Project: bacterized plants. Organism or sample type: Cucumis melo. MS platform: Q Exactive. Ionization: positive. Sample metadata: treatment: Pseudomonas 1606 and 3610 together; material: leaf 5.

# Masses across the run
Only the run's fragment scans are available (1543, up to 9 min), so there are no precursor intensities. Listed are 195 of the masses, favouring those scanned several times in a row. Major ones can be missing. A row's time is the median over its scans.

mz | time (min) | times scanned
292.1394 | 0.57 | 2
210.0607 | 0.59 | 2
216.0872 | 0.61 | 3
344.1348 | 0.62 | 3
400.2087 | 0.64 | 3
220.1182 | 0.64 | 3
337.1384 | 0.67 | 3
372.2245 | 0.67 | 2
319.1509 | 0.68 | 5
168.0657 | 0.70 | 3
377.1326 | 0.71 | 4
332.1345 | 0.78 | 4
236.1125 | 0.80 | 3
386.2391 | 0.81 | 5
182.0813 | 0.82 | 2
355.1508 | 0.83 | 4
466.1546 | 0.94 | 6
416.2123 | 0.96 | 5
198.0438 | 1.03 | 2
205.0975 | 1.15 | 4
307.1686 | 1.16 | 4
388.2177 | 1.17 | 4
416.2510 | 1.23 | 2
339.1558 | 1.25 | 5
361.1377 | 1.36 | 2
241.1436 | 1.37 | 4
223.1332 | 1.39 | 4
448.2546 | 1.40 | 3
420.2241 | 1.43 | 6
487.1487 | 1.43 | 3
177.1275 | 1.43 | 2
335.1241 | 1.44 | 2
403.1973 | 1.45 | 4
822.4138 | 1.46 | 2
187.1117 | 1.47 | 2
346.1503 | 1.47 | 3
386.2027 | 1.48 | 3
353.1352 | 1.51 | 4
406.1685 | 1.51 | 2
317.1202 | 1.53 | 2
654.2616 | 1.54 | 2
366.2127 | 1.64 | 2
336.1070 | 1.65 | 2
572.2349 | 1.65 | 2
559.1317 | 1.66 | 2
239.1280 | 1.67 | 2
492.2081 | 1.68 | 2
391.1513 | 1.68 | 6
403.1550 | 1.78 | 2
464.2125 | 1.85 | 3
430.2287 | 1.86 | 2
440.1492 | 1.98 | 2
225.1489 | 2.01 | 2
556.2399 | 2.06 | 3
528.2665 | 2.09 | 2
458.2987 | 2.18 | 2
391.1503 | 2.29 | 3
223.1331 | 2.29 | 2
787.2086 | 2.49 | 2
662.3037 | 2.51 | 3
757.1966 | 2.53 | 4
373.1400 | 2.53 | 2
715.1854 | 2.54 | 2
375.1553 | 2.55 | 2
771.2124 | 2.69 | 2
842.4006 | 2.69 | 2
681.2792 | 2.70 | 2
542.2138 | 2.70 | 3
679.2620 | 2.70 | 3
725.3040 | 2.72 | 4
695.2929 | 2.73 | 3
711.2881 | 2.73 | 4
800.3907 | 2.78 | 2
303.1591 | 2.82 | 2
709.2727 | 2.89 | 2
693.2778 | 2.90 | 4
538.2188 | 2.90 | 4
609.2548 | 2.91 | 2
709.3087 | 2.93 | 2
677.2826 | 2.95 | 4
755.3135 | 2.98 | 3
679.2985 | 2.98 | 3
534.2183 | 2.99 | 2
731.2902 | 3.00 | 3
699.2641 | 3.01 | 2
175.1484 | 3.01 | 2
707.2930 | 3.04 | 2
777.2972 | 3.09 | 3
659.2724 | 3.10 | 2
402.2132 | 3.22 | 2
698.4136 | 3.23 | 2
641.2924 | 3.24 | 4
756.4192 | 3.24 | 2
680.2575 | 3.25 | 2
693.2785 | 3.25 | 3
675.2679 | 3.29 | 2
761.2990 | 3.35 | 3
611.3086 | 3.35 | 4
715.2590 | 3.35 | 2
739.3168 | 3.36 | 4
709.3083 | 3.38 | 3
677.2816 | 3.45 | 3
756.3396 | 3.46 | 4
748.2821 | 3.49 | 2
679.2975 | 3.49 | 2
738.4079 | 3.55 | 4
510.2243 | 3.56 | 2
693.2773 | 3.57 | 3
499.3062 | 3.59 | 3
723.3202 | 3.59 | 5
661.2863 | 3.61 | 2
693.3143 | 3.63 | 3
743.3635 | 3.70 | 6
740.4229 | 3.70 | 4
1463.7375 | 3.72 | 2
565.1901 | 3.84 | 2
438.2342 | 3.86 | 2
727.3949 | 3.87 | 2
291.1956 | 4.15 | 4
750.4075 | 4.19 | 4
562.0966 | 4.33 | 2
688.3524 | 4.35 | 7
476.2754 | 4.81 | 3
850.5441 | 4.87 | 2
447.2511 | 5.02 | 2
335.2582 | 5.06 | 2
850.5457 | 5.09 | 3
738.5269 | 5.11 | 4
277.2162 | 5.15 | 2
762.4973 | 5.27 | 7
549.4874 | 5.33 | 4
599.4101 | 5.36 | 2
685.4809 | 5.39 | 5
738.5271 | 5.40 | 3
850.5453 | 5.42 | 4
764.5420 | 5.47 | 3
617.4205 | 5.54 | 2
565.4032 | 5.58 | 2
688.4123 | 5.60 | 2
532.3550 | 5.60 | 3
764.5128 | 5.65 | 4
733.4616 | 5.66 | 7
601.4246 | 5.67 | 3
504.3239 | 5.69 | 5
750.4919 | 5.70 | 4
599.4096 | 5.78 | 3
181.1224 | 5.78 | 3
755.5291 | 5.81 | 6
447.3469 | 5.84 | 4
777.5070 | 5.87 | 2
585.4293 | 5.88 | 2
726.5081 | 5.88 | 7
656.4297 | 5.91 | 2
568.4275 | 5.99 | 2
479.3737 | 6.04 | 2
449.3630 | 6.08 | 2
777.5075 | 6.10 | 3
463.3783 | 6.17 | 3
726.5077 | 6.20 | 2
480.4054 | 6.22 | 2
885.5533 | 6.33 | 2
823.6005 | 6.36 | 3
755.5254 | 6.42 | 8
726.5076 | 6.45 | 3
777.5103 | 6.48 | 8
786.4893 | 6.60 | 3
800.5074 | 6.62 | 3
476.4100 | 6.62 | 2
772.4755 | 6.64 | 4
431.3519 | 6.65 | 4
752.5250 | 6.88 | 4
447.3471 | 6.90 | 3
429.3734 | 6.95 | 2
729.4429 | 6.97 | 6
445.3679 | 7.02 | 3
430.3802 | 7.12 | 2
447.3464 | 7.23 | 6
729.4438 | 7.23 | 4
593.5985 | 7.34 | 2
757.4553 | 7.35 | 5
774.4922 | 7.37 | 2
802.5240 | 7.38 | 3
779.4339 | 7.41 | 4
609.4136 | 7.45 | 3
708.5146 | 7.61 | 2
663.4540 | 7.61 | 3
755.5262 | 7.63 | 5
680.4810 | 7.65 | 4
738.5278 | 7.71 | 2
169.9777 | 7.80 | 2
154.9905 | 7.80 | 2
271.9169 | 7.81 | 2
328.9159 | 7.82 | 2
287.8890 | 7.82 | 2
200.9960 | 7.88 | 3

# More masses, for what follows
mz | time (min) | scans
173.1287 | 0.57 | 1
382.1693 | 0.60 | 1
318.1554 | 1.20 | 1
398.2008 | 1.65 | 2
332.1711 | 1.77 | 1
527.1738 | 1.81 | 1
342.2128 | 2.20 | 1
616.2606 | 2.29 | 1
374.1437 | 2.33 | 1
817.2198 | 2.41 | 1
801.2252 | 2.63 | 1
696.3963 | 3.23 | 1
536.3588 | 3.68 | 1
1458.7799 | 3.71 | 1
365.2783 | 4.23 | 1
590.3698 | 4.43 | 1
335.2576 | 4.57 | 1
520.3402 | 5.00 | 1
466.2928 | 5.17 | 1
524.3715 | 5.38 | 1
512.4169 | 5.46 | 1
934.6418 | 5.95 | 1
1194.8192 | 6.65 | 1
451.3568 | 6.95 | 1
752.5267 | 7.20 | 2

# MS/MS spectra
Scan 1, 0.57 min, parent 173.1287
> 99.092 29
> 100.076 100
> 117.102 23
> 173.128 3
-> [M+H]+ of C8H16N2O2; best candidate, uncertain: N-[2-(propanoylamino)ethyl]propanamide, CCC(=O)NCCNC(=O)CC. Estimated probability 0.53.
Ranked candidates for C8H16N2O2 [M+H]+:
  N-[2-(propanoylamino)ethyl]propanamide, CCC(=O)NCCNC(=O)CC 0.53
  something else 0.47
Peak assignments:
  99.092 = C5H11N2+
  100.076 = C5H10NO+
  117.102 = C5H13N2O+
  173.128 = C8H17N2O2+ precursor

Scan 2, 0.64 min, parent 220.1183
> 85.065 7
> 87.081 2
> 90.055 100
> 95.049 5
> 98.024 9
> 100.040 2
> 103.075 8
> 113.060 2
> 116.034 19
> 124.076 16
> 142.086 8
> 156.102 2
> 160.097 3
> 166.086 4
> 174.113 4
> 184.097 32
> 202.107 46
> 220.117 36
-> pantothenic acid, C9H17NO5, [M+H]+, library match (level 2). SMILES CC(C)(CO)C(O)C(=O)NCCC(=O)O. Belongs to Organooxygen compounds.
Peak assignments:
  85.065 = C5H9O+
  87.081 = C5H11O+
  90.055 = C3H8NO2+
  95.049 = C6H7O+
  98.024 = C4H4NO2+
  100.040 = C4H6NO2+
  103.075 = C5H11O2+ (*C(O)C(C)(C)CO)
  113.060 = C6H9O2+
  116.034 = C4H6NO3+ (*C(=O)NCCC(=O)O)
  124.076 = C7H10NO+
  142.086 = C7H12NO2+
  156.102 = C8H14NO2+
  160.097 = C7H14NO3+ (*CNC(=O)C(O)C(C)(C)CO)
  166.086 = C9H12NO2+
  174.113 = C8H16NO3+
  184.097 = C9H14NO3+
  202.107 = C9H16NO4+
  220.117 = C9H18NO5+ precursor

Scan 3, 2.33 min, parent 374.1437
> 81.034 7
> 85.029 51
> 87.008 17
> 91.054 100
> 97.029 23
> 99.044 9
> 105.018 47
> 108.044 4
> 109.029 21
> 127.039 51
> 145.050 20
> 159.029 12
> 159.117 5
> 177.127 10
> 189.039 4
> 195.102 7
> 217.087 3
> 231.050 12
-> [M+NH4]+ of C16H20O9; a weak lead is O=C(O)CC(=O)OCC1OC(OCc2ccccc2)C(O)C(O)C1O or something close to it. Estimated probability 0.56.
Peak assignments:
  81.034 = C5H5O+
  85.029 = C4H5O2+
  87.008 = C3H3O3+
  91.054 = C7H7+
  97.029 = C5H5O2+
  99.044 = C5H7O2+
  105.018 = C3H5O4+
  109.029 = C6H5O2+
  127.039 = C6H7O3+
  145.050 = C6H9O4+
  159.029 = C6H7O5+
  159.117 = C12H15+
  177.127 = C12H17O+
  195.102 = C11H15O3+
  231.050 = C9H11O7+

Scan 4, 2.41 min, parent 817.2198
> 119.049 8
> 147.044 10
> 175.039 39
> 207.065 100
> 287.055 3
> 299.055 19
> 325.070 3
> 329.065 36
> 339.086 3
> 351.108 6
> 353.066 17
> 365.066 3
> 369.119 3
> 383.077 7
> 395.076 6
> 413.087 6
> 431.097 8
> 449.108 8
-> [M+H]+ of C38H40O20; a weak lead is 7-O-(6-sinapoylglucosyl)isoorientin, COc1cc(C=CC(=O)OCC2OC(Oc3cc4oc(-c5ccc(O)c(O)c5)cc(=O)c4c(O)c3C3OC(CO)C(O)C(O)C3O)C(O)C(O)C2O)cc(OC)c1O or something close to it. Estimated probability 0.53. Likely class: Flavonoids.
Ranked candidates for C38H40O20 [M+H]+:
  7-O-(6-sinapoylglucosyl)isoorientin, COc1cc(C=CC(=O)OCC2OC(Oc3cc4oc(-c5ccc(O)c(O)c5)cc(=O)c4c(O)c3C3OC(CO)C(O)C(O)C3O)C(O)C(O)C2O)cc(OC)c1O 0.27
  something else 0.73
Peak assignments:
  119.049 = C8H7O+
  147.044 = C9H7O2+
  175.039 = C10H7O3+
  207.065 = C11H11O4+
  299.055 = C16H11O6+
  329.065 = C17H13O7+
  351.108 = C17H19O8+
  353.066 = C19H13O7+
  383.077 = C20H15O8+
  395.076 = C21H15O8+
  413.087 = C21H17O9+
  431.097 = C21H19O10+
  449.108 = C21H21O11+

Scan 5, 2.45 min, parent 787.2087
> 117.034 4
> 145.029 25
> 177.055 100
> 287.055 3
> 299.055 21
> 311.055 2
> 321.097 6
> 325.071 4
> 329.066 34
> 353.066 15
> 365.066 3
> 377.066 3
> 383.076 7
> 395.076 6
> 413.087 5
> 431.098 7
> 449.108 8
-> [M+H]+ of C37H38O19: COc1cc(C=CC(=O)OCC2OC(OC3C(c4c(O)cc5oc(-c6ccc(O)c(O)c6)cc(=O)c5c4O)OC(CO)C(O)C3O)C(O)C(O)C2O)ccc1O, or an isomer much like it. Estimated probability 0.99.
Ranked candidates for C37H38O19 [M+H]+:
  COc1cc(C=CC(=O)OCC2OC(OC3C(c4c(O)cc5oc(-c6ccc(O)c(O)c6)cc(=O)c5c4O)OC(CO)C(O)C3O)C(O)C(O)C2O)ccc1O 0.19
  7-O-(6-feruoylglucosyl)isoorientin, COc1cc(C=CC(=O)OCC2OC(Oc3cc4oc(-c5ccc(O)c(O)c5)cc(=O)c4c(O)c3C3OC(CO)C(O)C(O)C3O)C(O)C(O)C2O)ccc1O 0.08
  something else 0.73
Peak assignments:
  145.029 = C9H5O2+
  177.055 = C10H9O3+
  299.055 = C16H11O6+
  321.097 = C16H17O7+
  325.071 = C18H13O6+
  329.066 = C17H13O7+
  353.066 = C19H13O7+
  383.076 = C20H15O8+
  395.076 = C21H15O8+
  413.087 = C21H17O9+
  431.098 = C21H19O10+
  449.108 = C21H21O11+

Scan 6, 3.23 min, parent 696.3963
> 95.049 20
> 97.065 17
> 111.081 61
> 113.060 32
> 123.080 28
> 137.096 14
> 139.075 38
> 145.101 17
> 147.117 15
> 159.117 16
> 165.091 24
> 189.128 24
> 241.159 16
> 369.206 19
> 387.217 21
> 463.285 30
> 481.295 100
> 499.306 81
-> Level 3: C36H54O12 | [M+NH4]+ | arvenin III or isomer | CC(C)(O)C=CC(=O)C(C)(O)C1C(O)CC2(C)C3CC=C4C(CC(OC5OC(CO)C(O)C(O)C5O)C(=O)C4(C)C)C3(C)C(=O)CC12C.
Peak assignments:
  95.049 = C6H7O+
  97.065 = C6H9O+
  111.081 = C7H11O+
  113.060 = C6H9O2+
  123.080 = C8H11O+
  137.096 = C9H13O+
  139.075 = C8H11O2+
  145.101 = C11H13+
  147.117 = C11H15+
  159.117 = C12H15+
  189.128 = C13H17O+
  241.159 = C17H21O+
  369.206 = C23H29O4+
  387.217 = C23H31O5+
  499.306 = C30H43O6+

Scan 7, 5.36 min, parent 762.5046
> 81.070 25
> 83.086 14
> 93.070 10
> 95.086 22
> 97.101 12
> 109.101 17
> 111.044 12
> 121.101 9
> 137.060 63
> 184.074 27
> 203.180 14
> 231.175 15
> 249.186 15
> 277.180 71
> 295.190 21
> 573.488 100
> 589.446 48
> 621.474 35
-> Probably PE 36:4, C41H74NO8P, as [M+Na]+. This ion alone may not settle the call. Estimated probability 0.76.
Peak assignments:
  81.070 = C6H9+
  83.086 = C6H11+
  93.070 = C7H9+
  95.086 = C7H11+
  97.101 = C7H13+
  109.101 = C8H13+
  111.044 = C6H7O2+
  121.101 = C9H13+
  137.060 = C8H9O2+
  203.180 = C15H23+
  231.175 = C16H23O+
  249.186 = C16H25O2+
  277.180 = C17H25O3+
  295.190 = C17H27O4+
  573.488 = C37H65O4+

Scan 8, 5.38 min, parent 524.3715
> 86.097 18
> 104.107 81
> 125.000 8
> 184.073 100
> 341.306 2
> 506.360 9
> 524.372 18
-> Level 3: LPC 18:0 | C26H54NO7P | [M+H]+.
Peak assignments:
  86.097 = C5H12N+
  104.107 = C5H14NO+
  125.000 = C2H6O4P+
  184.073 = C5H15NO4P+
  506.360 = C26H53NO6P+
  524.372 = C26H55NO7P+ precursor

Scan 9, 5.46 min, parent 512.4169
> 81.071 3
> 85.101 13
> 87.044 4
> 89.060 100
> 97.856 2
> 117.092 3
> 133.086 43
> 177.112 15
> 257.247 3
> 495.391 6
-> [M+NH4]+ of C26H54O8; a weak lead is Dodecylheptaglycol, CCCCCCCCCCCCOCCOCCOCCOCCOCCOCCOCCO or something close to it. Estimated probability 0.69.
Peak assignments:
  85.101 = C6H13+
  89.060 = C4H9O2+
  133.086 = C6H13O3+
  177.112 = C8H17O4+
  495.391 = C26H55O8+

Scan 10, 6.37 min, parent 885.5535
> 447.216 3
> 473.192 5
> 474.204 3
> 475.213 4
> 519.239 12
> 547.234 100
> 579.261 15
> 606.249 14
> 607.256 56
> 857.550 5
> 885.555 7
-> [M+H]+ of C55H72N4O6; a weak lead is Pheophytin-b, C=Cc1c(C)c2cc3nc(c4c5[nH]c(cc6nc(cc1[nH]2)C(C=O)=C6CC)c(C)c5C(=O)C4C(=O)OC)C(CCC(=O)OCC=C(C)CCCC(C)CCCC(C)CCCC(C)C)C3C or something close to it. Estimated probability 0.66. Likely class: Tetrapyrroles and derivatives.
Peak assignments:
  473.192 = C36H25O+
  519.239 = C32H31N4O3+
  547.234 = C33H31N4O4+
  579.261 = C34H35N4O5+
  606.249 = C35H34N4O6+•
  607.256 = C35H35N4O6+
  885.555 = C55H73N4O6+ precursor

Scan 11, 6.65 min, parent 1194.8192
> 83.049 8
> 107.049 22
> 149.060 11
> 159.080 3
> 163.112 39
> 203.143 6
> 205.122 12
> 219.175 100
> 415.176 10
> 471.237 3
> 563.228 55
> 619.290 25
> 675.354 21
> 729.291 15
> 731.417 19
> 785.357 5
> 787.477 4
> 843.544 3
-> [M+NH4]+ of C73H108O12, probably Antioxidant 1010, CC(C)(C)c1cc(CCC(=O)OCC(COC(=O)CCc2cc(C(C)(C)C)c(O)c(C(C)(C)C)c2)(COC(=O)CCc2cc(C(C)(C)C)c(O)c(C(C)(C)C)c2)COC(=O)CCc2cc(C(C)(C)C)c(O)c(C(C)(C)C)c2)cc(C(C)(C)C)c1O. Estimated probability 0.85.
Ranked candidates for C73H108O12 [M+NH4]+:
  Antioxidant 1010, CC(C)(C)c1cc(CCC(=O)OCC(COC(=O)CCc2cc(C(C)(C)C)c(O)c(C(C)(C)C)c2)(COC(=O)CCc2cc(C(C)(C)C)c(O)c(C(C)(C)C)c2)COC(=O)CCc2cc(C(C)(C)C)c(O)c(C(C)(C)C)c2)cc(C(C)(C)C)c1O 0.85
  something else 0.15
Peak assignments:
  83.049 = C5H7O+
  107.049 = C7H7O+ hydroxybenzyl
  149.060 = C9H9O2+
  163.112 = C11H15O+
  203.143 = C14H19O+
  205.122 = C13H17O2+
  219.175 = C15H23O+ (*Cc1cc(C(C)(C)C)c(O)c(C(C)(C)C)c1)
  415.176 = C23H27O7+
  675.354 = C40H51O9+
  729.291 = C41H45O12+
  731.417 = C44H59O9+
  787.477 = C48H67O9+

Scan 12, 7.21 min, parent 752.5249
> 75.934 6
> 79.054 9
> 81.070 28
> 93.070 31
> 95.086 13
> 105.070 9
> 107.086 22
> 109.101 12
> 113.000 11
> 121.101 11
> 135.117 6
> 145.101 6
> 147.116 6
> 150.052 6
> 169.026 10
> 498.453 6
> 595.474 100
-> [M+NH4]+ of C42H71O8P; a weak lead is CCC=CCC=CCC=CCC=CCCCCC(=O)OC(COC(=O)CCCCCCCC=CCC=CCCCCCC)COP(=O)(O)OCC or something close to it. Estimated probability 0.52.
Peak assignments:
  79.054 = C6H7+
  81.070 = C6H9+
  93.070 = C7H9+
  95.086 = C7H11+
  105.070 = C8H9+
  107.086 = C8H11+
  109.101 = C8H13+
  113.000 = CH6O4P+
  121.101 = C9H13+
  135.117 = C10H15+
  145.101 = C11H13+
  169.026 = C4H10O5P+
  498.453 = C30H60NO4+
  595.474 = C39H63O4+

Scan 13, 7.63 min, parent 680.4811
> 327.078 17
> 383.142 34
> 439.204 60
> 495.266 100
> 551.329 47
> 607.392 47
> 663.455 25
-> [M+NH4]+ of C42H63O4P, probably Tris(2,4-di-tert-butylphenyl)phosphate, CC(C)(C)c1ccc(OP(=O)(Oc2ccc(C(C)(C)C)cc2C(C)(C)C)Oc2ccc(C(C)(C)C)cc2C(C)(C)C)c(C(C)(C)C)c1. Estimated probability 0.84. Likely class: Organic phosphoric acids and derivatives.
Ranked candidates for C42H63O4P [M+NH4]+:
  Tris(2,4-di-tert-butylphenyl)phosphate, CC(C)(C)c1ccc(OP(=O)(Oc2ccc(C(C)(C)C)cc2C(C)(C)C)Oc2ccc(C(C)(C)C)cc2C(C)(C)C)c(C(C)(C)C)c1 0.84
  something else 0.16
Peak assignments:
  327.078 = C18H16O4P+
  383.142 = C22H24O4P+
  439.204 = C26H32O4P+
  495.266 = C30H40O4P+
  551.329 = C34H48O4P+
  607.392 = C38H56O4P+
  663.455 = C42H64O4P+

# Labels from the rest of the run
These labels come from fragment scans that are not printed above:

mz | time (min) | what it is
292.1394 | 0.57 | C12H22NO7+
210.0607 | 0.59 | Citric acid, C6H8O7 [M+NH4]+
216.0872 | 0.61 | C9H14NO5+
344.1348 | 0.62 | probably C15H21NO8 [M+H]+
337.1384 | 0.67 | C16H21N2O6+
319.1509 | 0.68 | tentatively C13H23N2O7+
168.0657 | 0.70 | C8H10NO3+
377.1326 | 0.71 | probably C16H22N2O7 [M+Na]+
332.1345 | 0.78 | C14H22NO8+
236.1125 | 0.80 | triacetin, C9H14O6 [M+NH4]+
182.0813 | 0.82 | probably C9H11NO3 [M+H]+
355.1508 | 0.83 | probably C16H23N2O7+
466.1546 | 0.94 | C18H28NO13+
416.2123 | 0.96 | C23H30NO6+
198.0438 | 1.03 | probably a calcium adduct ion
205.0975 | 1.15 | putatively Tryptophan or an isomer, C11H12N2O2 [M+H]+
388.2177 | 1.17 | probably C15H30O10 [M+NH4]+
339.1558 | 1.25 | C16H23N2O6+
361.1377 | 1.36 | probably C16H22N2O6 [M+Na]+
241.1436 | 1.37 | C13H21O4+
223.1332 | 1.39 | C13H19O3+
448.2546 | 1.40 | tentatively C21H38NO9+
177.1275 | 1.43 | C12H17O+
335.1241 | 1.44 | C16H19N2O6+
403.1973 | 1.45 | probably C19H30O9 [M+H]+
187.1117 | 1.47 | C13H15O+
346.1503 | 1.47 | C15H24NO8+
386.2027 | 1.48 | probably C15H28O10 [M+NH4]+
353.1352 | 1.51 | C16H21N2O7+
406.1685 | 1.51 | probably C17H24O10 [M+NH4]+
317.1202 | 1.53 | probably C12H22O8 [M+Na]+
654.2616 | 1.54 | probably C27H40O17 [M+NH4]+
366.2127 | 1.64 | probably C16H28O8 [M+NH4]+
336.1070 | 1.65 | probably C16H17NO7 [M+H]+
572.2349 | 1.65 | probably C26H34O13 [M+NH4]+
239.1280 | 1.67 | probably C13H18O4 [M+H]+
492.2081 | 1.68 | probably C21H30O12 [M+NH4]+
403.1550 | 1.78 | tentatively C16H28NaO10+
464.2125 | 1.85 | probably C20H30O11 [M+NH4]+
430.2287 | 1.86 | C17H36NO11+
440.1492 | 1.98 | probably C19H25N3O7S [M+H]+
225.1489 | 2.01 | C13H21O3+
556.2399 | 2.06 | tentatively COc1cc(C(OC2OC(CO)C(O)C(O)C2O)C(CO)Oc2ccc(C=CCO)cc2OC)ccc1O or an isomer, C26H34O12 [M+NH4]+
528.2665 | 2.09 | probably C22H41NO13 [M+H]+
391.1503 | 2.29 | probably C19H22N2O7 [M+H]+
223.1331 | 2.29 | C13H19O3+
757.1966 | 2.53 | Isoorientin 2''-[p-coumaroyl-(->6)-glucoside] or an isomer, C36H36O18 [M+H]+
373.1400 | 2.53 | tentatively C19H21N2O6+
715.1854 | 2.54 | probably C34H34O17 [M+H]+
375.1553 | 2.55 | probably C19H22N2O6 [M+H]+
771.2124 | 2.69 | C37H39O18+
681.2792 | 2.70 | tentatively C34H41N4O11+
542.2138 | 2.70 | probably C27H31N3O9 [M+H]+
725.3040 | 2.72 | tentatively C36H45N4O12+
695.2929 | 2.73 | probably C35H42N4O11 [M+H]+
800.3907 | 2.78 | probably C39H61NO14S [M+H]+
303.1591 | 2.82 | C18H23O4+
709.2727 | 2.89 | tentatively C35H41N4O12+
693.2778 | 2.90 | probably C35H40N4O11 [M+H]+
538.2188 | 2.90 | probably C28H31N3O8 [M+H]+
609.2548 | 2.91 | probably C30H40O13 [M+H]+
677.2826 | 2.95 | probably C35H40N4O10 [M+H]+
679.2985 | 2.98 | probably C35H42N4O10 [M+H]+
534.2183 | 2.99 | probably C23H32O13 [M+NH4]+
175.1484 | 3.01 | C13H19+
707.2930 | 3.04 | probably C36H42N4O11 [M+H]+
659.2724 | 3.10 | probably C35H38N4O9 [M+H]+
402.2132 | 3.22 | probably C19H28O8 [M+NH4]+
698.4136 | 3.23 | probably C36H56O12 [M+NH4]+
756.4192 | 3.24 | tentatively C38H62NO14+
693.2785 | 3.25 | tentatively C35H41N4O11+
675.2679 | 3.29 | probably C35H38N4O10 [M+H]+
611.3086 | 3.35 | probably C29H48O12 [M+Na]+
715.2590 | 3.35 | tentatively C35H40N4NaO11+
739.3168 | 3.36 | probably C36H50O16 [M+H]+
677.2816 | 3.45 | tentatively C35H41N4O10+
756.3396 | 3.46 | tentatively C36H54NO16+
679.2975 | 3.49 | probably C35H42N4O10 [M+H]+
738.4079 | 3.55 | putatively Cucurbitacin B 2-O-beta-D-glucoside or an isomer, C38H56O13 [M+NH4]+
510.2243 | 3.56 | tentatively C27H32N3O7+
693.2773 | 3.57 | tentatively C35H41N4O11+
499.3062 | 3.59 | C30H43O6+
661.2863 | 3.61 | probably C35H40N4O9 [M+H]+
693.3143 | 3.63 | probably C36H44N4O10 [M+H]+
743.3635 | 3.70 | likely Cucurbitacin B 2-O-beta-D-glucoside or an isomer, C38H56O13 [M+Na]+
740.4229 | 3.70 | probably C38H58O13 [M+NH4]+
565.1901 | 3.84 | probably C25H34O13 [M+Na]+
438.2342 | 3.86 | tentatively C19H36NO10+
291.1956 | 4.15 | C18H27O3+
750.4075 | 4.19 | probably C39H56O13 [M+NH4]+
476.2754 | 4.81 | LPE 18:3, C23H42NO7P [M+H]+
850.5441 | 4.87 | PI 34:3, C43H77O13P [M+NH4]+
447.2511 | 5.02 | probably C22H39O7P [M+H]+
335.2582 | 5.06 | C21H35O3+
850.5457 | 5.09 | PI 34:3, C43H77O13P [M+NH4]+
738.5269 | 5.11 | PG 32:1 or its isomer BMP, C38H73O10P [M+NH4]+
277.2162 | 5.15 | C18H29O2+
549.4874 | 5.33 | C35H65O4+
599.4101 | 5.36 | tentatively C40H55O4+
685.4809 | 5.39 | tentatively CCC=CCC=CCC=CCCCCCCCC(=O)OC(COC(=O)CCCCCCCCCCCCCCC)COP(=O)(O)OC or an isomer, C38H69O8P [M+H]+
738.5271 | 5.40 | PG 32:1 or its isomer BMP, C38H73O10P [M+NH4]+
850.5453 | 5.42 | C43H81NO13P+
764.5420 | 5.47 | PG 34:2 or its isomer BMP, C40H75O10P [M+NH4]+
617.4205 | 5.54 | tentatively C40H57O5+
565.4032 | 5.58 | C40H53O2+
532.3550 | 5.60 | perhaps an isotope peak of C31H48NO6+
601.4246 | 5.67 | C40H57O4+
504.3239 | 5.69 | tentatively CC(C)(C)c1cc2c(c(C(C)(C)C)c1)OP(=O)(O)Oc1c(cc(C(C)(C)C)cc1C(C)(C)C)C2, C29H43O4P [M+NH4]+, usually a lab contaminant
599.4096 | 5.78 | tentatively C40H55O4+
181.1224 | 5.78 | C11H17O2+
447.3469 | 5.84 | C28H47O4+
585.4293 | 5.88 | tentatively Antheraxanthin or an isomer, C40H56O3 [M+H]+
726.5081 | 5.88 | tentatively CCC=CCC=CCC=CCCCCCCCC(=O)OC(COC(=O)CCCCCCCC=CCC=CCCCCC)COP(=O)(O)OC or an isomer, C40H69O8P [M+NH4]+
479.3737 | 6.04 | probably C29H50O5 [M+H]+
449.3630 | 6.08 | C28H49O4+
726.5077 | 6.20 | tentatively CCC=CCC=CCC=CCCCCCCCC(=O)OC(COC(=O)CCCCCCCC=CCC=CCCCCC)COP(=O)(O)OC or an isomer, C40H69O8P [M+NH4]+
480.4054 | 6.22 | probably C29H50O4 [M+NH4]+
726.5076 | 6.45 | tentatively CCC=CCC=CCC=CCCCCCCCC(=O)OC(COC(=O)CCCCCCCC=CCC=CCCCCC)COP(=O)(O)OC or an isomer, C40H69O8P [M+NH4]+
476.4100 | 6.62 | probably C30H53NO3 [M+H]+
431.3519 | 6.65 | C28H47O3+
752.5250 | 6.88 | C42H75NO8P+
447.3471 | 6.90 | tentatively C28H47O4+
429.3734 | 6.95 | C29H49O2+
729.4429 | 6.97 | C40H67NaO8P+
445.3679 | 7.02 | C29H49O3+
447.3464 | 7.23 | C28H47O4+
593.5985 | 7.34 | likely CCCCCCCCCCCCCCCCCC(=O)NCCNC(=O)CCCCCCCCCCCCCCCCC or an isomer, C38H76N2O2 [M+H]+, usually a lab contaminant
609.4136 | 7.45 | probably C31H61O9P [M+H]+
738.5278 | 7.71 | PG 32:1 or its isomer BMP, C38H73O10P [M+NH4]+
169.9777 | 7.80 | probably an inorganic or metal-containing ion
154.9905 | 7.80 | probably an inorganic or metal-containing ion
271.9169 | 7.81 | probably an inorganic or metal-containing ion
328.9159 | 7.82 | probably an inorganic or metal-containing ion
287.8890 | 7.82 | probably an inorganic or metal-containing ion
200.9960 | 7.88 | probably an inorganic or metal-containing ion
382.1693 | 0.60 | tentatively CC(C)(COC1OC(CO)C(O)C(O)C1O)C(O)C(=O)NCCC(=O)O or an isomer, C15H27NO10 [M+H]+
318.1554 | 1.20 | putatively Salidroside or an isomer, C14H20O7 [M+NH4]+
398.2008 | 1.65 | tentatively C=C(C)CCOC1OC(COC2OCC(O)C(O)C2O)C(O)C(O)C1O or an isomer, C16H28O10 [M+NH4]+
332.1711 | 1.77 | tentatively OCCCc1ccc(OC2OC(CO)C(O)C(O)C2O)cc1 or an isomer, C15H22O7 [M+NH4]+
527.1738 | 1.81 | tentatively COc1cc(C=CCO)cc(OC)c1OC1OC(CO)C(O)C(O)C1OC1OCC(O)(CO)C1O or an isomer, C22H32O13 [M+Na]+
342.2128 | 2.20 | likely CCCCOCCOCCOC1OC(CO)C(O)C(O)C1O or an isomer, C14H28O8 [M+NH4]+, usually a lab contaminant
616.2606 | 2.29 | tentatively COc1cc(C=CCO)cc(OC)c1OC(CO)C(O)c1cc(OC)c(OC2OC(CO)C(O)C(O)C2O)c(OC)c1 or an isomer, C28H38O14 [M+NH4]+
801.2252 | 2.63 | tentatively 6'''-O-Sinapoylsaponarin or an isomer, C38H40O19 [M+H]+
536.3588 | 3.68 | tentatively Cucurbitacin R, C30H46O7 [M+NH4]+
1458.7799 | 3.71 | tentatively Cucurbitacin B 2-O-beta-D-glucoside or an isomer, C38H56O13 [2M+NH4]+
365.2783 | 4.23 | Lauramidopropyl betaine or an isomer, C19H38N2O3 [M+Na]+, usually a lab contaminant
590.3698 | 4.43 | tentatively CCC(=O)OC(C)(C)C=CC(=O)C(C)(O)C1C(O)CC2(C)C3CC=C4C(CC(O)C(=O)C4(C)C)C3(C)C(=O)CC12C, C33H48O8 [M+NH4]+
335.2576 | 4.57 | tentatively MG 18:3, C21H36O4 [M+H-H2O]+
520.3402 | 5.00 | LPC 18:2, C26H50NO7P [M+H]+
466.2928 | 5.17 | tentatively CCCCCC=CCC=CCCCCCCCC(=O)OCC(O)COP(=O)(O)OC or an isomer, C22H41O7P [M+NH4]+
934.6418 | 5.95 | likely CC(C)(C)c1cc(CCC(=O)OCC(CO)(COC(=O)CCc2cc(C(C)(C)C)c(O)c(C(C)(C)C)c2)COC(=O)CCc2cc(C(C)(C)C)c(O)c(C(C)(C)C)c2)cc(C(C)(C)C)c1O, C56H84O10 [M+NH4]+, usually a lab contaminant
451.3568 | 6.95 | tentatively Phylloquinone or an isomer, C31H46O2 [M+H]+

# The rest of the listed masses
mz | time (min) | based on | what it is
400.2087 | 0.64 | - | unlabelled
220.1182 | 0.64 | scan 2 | putatively pantothenic acid, C9H17NO5 [M+H]+
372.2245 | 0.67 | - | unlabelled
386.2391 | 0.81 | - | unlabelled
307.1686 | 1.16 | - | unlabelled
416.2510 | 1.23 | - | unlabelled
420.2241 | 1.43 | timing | probably [M+NH4]+ of the molecule that gives 403.1973 (C19H30O9)
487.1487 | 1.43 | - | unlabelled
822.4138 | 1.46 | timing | probably [2M+NH4]+ of the molecule that gives 403.1973 (C19H30O9)
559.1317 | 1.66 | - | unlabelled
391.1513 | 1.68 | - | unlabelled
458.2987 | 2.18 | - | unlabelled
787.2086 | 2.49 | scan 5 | COc1cc(C=CC(=O)OCC2OC(OC3C(c4c(O)cc5oc(-c6ccc(O)c(O)c6)cc(=O)c5c4O)OC(CO)C(O)C3O)C(O)C(O)C2O)ccc1O or an isomer, C37H38O19 [M+H]+
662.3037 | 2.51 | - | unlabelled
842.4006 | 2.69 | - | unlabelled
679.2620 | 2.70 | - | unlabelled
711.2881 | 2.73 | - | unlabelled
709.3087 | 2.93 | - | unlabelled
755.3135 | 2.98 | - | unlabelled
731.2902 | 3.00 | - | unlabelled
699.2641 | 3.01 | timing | probably [M+Na]+ of the molecule that gives 677.2826 (C35H40N4O10)
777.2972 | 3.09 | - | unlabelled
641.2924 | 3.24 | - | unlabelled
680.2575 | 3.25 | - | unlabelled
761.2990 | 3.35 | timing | probably [M+Na]+ of the molecule that gives 739.3168 (C36H50O16)
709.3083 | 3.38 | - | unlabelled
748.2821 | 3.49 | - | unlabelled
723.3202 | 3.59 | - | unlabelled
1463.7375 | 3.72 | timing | probably [2M+Na]+ of the molecule that gives 743.3635 (likely Cucurbitacin B 2-O-beta-D-glucoside or an isomer)
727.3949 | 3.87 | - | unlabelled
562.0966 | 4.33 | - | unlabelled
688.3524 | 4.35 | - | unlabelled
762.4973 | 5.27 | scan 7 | likely PE 36:4, C41H74NO8P [M+Na]+
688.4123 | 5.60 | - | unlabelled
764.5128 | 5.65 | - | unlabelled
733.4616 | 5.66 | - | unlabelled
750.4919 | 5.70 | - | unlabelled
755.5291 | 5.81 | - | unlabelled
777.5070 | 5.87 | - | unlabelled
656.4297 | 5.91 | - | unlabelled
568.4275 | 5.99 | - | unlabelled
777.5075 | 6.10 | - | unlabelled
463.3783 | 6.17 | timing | probably [M+H]+ of the molecule that gives 480.4054 (C29H50O4)
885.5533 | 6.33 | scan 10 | tentatively Pheophytin-b or an isomer, C55H72N4O6 [M+H]+
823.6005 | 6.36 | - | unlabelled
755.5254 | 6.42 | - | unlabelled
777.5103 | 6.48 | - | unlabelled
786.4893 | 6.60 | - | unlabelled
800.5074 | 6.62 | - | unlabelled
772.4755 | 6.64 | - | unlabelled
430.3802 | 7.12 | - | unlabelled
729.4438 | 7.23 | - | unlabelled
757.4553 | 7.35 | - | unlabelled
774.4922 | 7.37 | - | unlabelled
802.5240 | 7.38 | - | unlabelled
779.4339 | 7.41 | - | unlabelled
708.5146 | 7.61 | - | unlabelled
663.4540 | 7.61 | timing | probably [M+H]+ of the molecule that gives 680.4810 (likely Tris(2,4-di-tert-butylphenyl)phosphate), usually a lab contaminant
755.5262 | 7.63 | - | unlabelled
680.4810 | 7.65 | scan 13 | likely Tris(2,4-di-tert-butylphenyl)phosphate, C42H63O4P [M+NH4]+, usually a lab contaminant
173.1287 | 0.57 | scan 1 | tentatively N-[2-(propanoylamino)ethyl]propanamide, C8H16N2O2 [M+H]+, usually a lab contaminant
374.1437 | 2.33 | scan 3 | tentatively O=C(O)CC(=O)OCC1OC(OCc2ccccc2)C(O)C(O)C1O or an isomer, C16H20O9 [M+NH4]+
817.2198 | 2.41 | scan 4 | tentatively 7-O-(6-sinapoylglucosyl)isoorientin or an isomer, C38H40O20 [M+H]+
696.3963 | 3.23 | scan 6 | tentatively arvenin III or an isomer, C36H54O12 [M+NH4]+
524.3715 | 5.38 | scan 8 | LPC 18:0, C26H54NO7P [M+H]+
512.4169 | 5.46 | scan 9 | tentatively Dodecylheptaglycol or an isomer, C26H54O8 [M+NH4]+, usually a lab contaminant
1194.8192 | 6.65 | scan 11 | likely Antioxidant 1010, C73H108O12 [M+NH4]+, usually a lab contaminant
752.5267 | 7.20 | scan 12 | tentatively CCC=CCC=CCC=CCC=CCCCCC(=O)OC(COC(=O)CCCCCCCC=CCC=CCCCCCC)COP(=O)(O)OCC or an isomer, C42H71O8P [M+NH4]+

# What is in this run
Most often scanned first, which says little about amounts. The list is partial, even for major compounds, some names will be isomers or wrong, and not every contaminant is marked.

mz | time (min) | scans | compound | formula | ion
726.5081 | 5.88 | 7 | tentatively CCC=CCC=CCC=CCCCCCCCC(=O)OC(COC(=O)CCCCCCCC=CCC=CCCCCC)COP(=O)(O)OC or an isomer | C40H69O8P | [M+NH4]+
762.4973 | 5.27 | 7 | likely PE 36:4 | C41H74NO8P | [M+Na]+
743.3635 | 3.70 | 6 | likely Cucurbitacin B 2-O-beta-D-glucoside or an isomer | C38H56O13 | [M+Na]+
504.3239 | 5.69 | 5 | tentatively CC(C)(C)c1cc2c(c(C(C)(C)C)c1)OP(=O)(O)Oc1c(cc(C(C)(C)C)cc1C(C)(C)C)C2, usually a lab contaminant | C29H43O4P | [M+NH4]+
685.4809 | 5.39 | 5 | tentatively CCC=CCC=CCC=CCCCCCCCC(=O)OC(COC(=O)CCCCCCCCCCCCCCC)COP(=O)(O)OC or an isomer | C38H69O8P | [M+H]+
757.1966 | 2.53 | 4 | Isoorientin 2''-[p-coumaroyl-(->6)-glucoside] or an isomer | C36H36O18 | [M+H]+
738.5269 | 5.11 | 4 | PG 32:1 or its isomer BMP | C38H73O10P | [M+NH4]+
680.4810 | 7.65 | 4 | likely Tris(2,4-di-tert-butylphenyl)phosphate, usually a lab contaminant | C42H63O4P | [M+NH4]+
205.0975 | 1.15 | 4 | putatively Tryptophan or an isomer | C11H12N2O2 | [M+H]+
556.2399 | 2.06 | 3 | tentatively COc1cc(C(OC2OC(CO)C(O)C(O)C2O)C(CO)Oc2ccc(C=CCO)cc2OC)ccc1O or an isomer | C26H34O12 | [M+NH4]+
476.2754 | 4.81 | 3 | LPE 18:3 | C23H42NO7P | [M+H]+
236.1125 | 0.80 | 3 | triacetin | C9H14O6 | [M+NH4]+
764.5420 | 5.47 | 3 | PG 34:2 or its isomer BMP | C40H75O10P | [M+NH4]+
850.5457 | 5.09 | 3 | PI 34:3 | C43H77O13P | [M+NH4]+
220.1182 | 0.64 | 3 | putatively pantothenic acid | C9H17NO5 | [M+H]+
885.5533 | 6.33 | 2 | tentatively Pheophytin-b or an isomer | C55H72N4O6 | [M+H]+
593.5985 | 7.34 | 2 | likely CCCCCCCCCCCCCCCCCC(=O)NCCNC(=O)CCCCCCCCCCCCCCCCC or an isomer, usually a lab contaminant | C38H76N2O2 | [M+H]+
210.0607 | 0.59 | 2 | Citric acid | C6H8O7 | [M+NH4]+
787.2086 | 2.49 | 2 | COc1cc(C=CC(=O)OCC2OC(OC3C(c4c(O)cc5oc(-c6ccc(O)c(O)c6)cc(=O)c5c4O)OC(CO)C(O)C3O)C(O)C(O)C2O)ccc1O or an isomer | C37H38O19 | [M+H]+
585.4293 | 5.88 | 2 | tentatively Antheraxanthin or an isomer | C40H56O3 | [M+H]+
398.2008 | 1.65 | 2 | tentatively C=C(C)CCOC1OC(COC2OCC(O)C(O)C2O)C(O)C(O)C1O or an isomer | C16H28O10 | [M+NH4]+
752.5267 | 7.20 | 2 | tentatively CCC=CCC=CCC=CCC=CCCCCC(=O)OC(COC(=O)CCCCCCCC=CCC=CCCCCCC)COP(=O)(O)OCC or an isomer | C42H71O8P | [M+NH4]+
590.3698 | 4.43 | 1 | tentatively CCC(=O)OC(C)(C)C=CC(=O)C(C)(O)C1C(O)CC2(C)C3CC=C4C(CC(O)C(=O)C4(C)C)C3(C)C(=O)CC12C | C33H48O8 | [M+NH4]+
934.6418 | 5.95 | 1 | likely CC(C)(C)c1cc(CCC(=O)OCC(CO)(COC(=O)CCc2cc(C(C)(C)C)c(O)c(C(C)(C)C)c2)COC(=O)CCc2cc(C(C)(C)C)c(O)c(C(C)(C)C)c2)cc(C(C)(C)C)c1O, usually a lab contaminant | C56H84O10 | [M+NH4]+
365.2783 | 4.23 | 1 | Lauramidopropyl betaine or an isomer, usually a lab contaminant | C19H38N2O3 | [M+Na]+
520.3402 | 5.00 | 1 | LPC 18:2 | C26H50NO7P | [M+H]+
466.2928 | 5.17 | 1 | tentatively CCCCCC=CCC=CCCCCCCCC(=O)OCC(O)COP(=O)(O)OC or an isomer | C22H41O7P | [M+NH4]+
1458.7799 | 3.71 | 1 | tentatively Cucurbitacin B 2-O-beta-D-glucoside or an isomer | C38H56O13 | [2M+NH4]+
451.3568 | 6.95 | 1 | tentatively Phylloquinone or an isomer | C31H46O2 | [M+H]+
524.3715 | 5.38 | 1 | LPC 18:0 | C26H54NO7P | [M+H]+
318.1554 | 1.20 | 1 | putatively Salidroside or an isomer | C14H20O7 | [M+NH4]+
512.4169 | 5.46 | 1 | tentatively Dodecylheptaglycol or an isomer, usually a lab contaminant | C26H54O8 | [M+NH4]+
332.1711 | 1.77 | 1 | tentatively OCCCc1ccc(OC2OC(CO)C(O)C(O)C2O)cc1 or an isomer | C15H22O7 | [M+NH4]+
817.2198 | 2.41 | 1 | tentatively 7-O-(6-sinapoylglucosyl)isoorientin or an isomer | C38H40O20 | [M+H]+
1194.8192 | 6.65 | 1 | likely Antioxidant 1010, usually a lab contaminant | C73H108O12 | [M+NH4]+
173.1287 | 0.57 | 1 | tentatively N-[2-(propanoylamino)ethyl]propanamide, usually a lab contaminant | C8H16N2O2 | [M+H]+
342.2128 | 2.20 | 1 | likely CCCCOCCOCCOC1OC(CO)C(O)C(O)C1O or an isomer, usually a lab contaminant | C14H28O8 | [M+NH4]+
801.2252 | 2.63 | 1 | tentatively 6'''-O-Sinapoylsaponarin or an isomer | C38H40O19 | [M+H]+
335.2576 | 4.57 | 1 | tentatively MG 18:3 | C21H36O4 | [M+H-H2O]+
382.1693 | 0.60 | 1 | tentatively CC(C)(COC1OC(CO)C(O)C(O)C1O)C(O)C(=O)NCCC(=O)O or an isomer | C15H27NO10 | [M+H]+
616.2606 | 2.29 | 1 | tentatively COc1cc(C=CCO)cc(OC)c1OC(CO)C(O)c1cc(OC)c(OC2OC(CO)C(O)C(O)C2O)c(OC)c1 or an isomer | C28H38O14 | [M+NH4]+
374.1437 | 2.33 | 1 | tentatively O=C(O)CC(=O)OCC1OC(OCc2ccccc2)C(O)C(O)C1O or an isomer | C16H20O9 | [M+NH4]+
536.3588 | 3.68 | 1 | tentatively Cucurbitacin R | C30H46O7 | [M+NH4]+
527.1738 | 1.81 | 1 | tentatively COc1cc(C=CCO)cc(OC)c1OC1OC(CO)C(O)C(O)C1OC1OCC(O)(CO)C1O or an isomer | C22H32O13 | [M+Na]+
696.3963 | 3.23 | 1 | tentatively arvenin III or an isomer | C36H54O12 | [M+NH4]+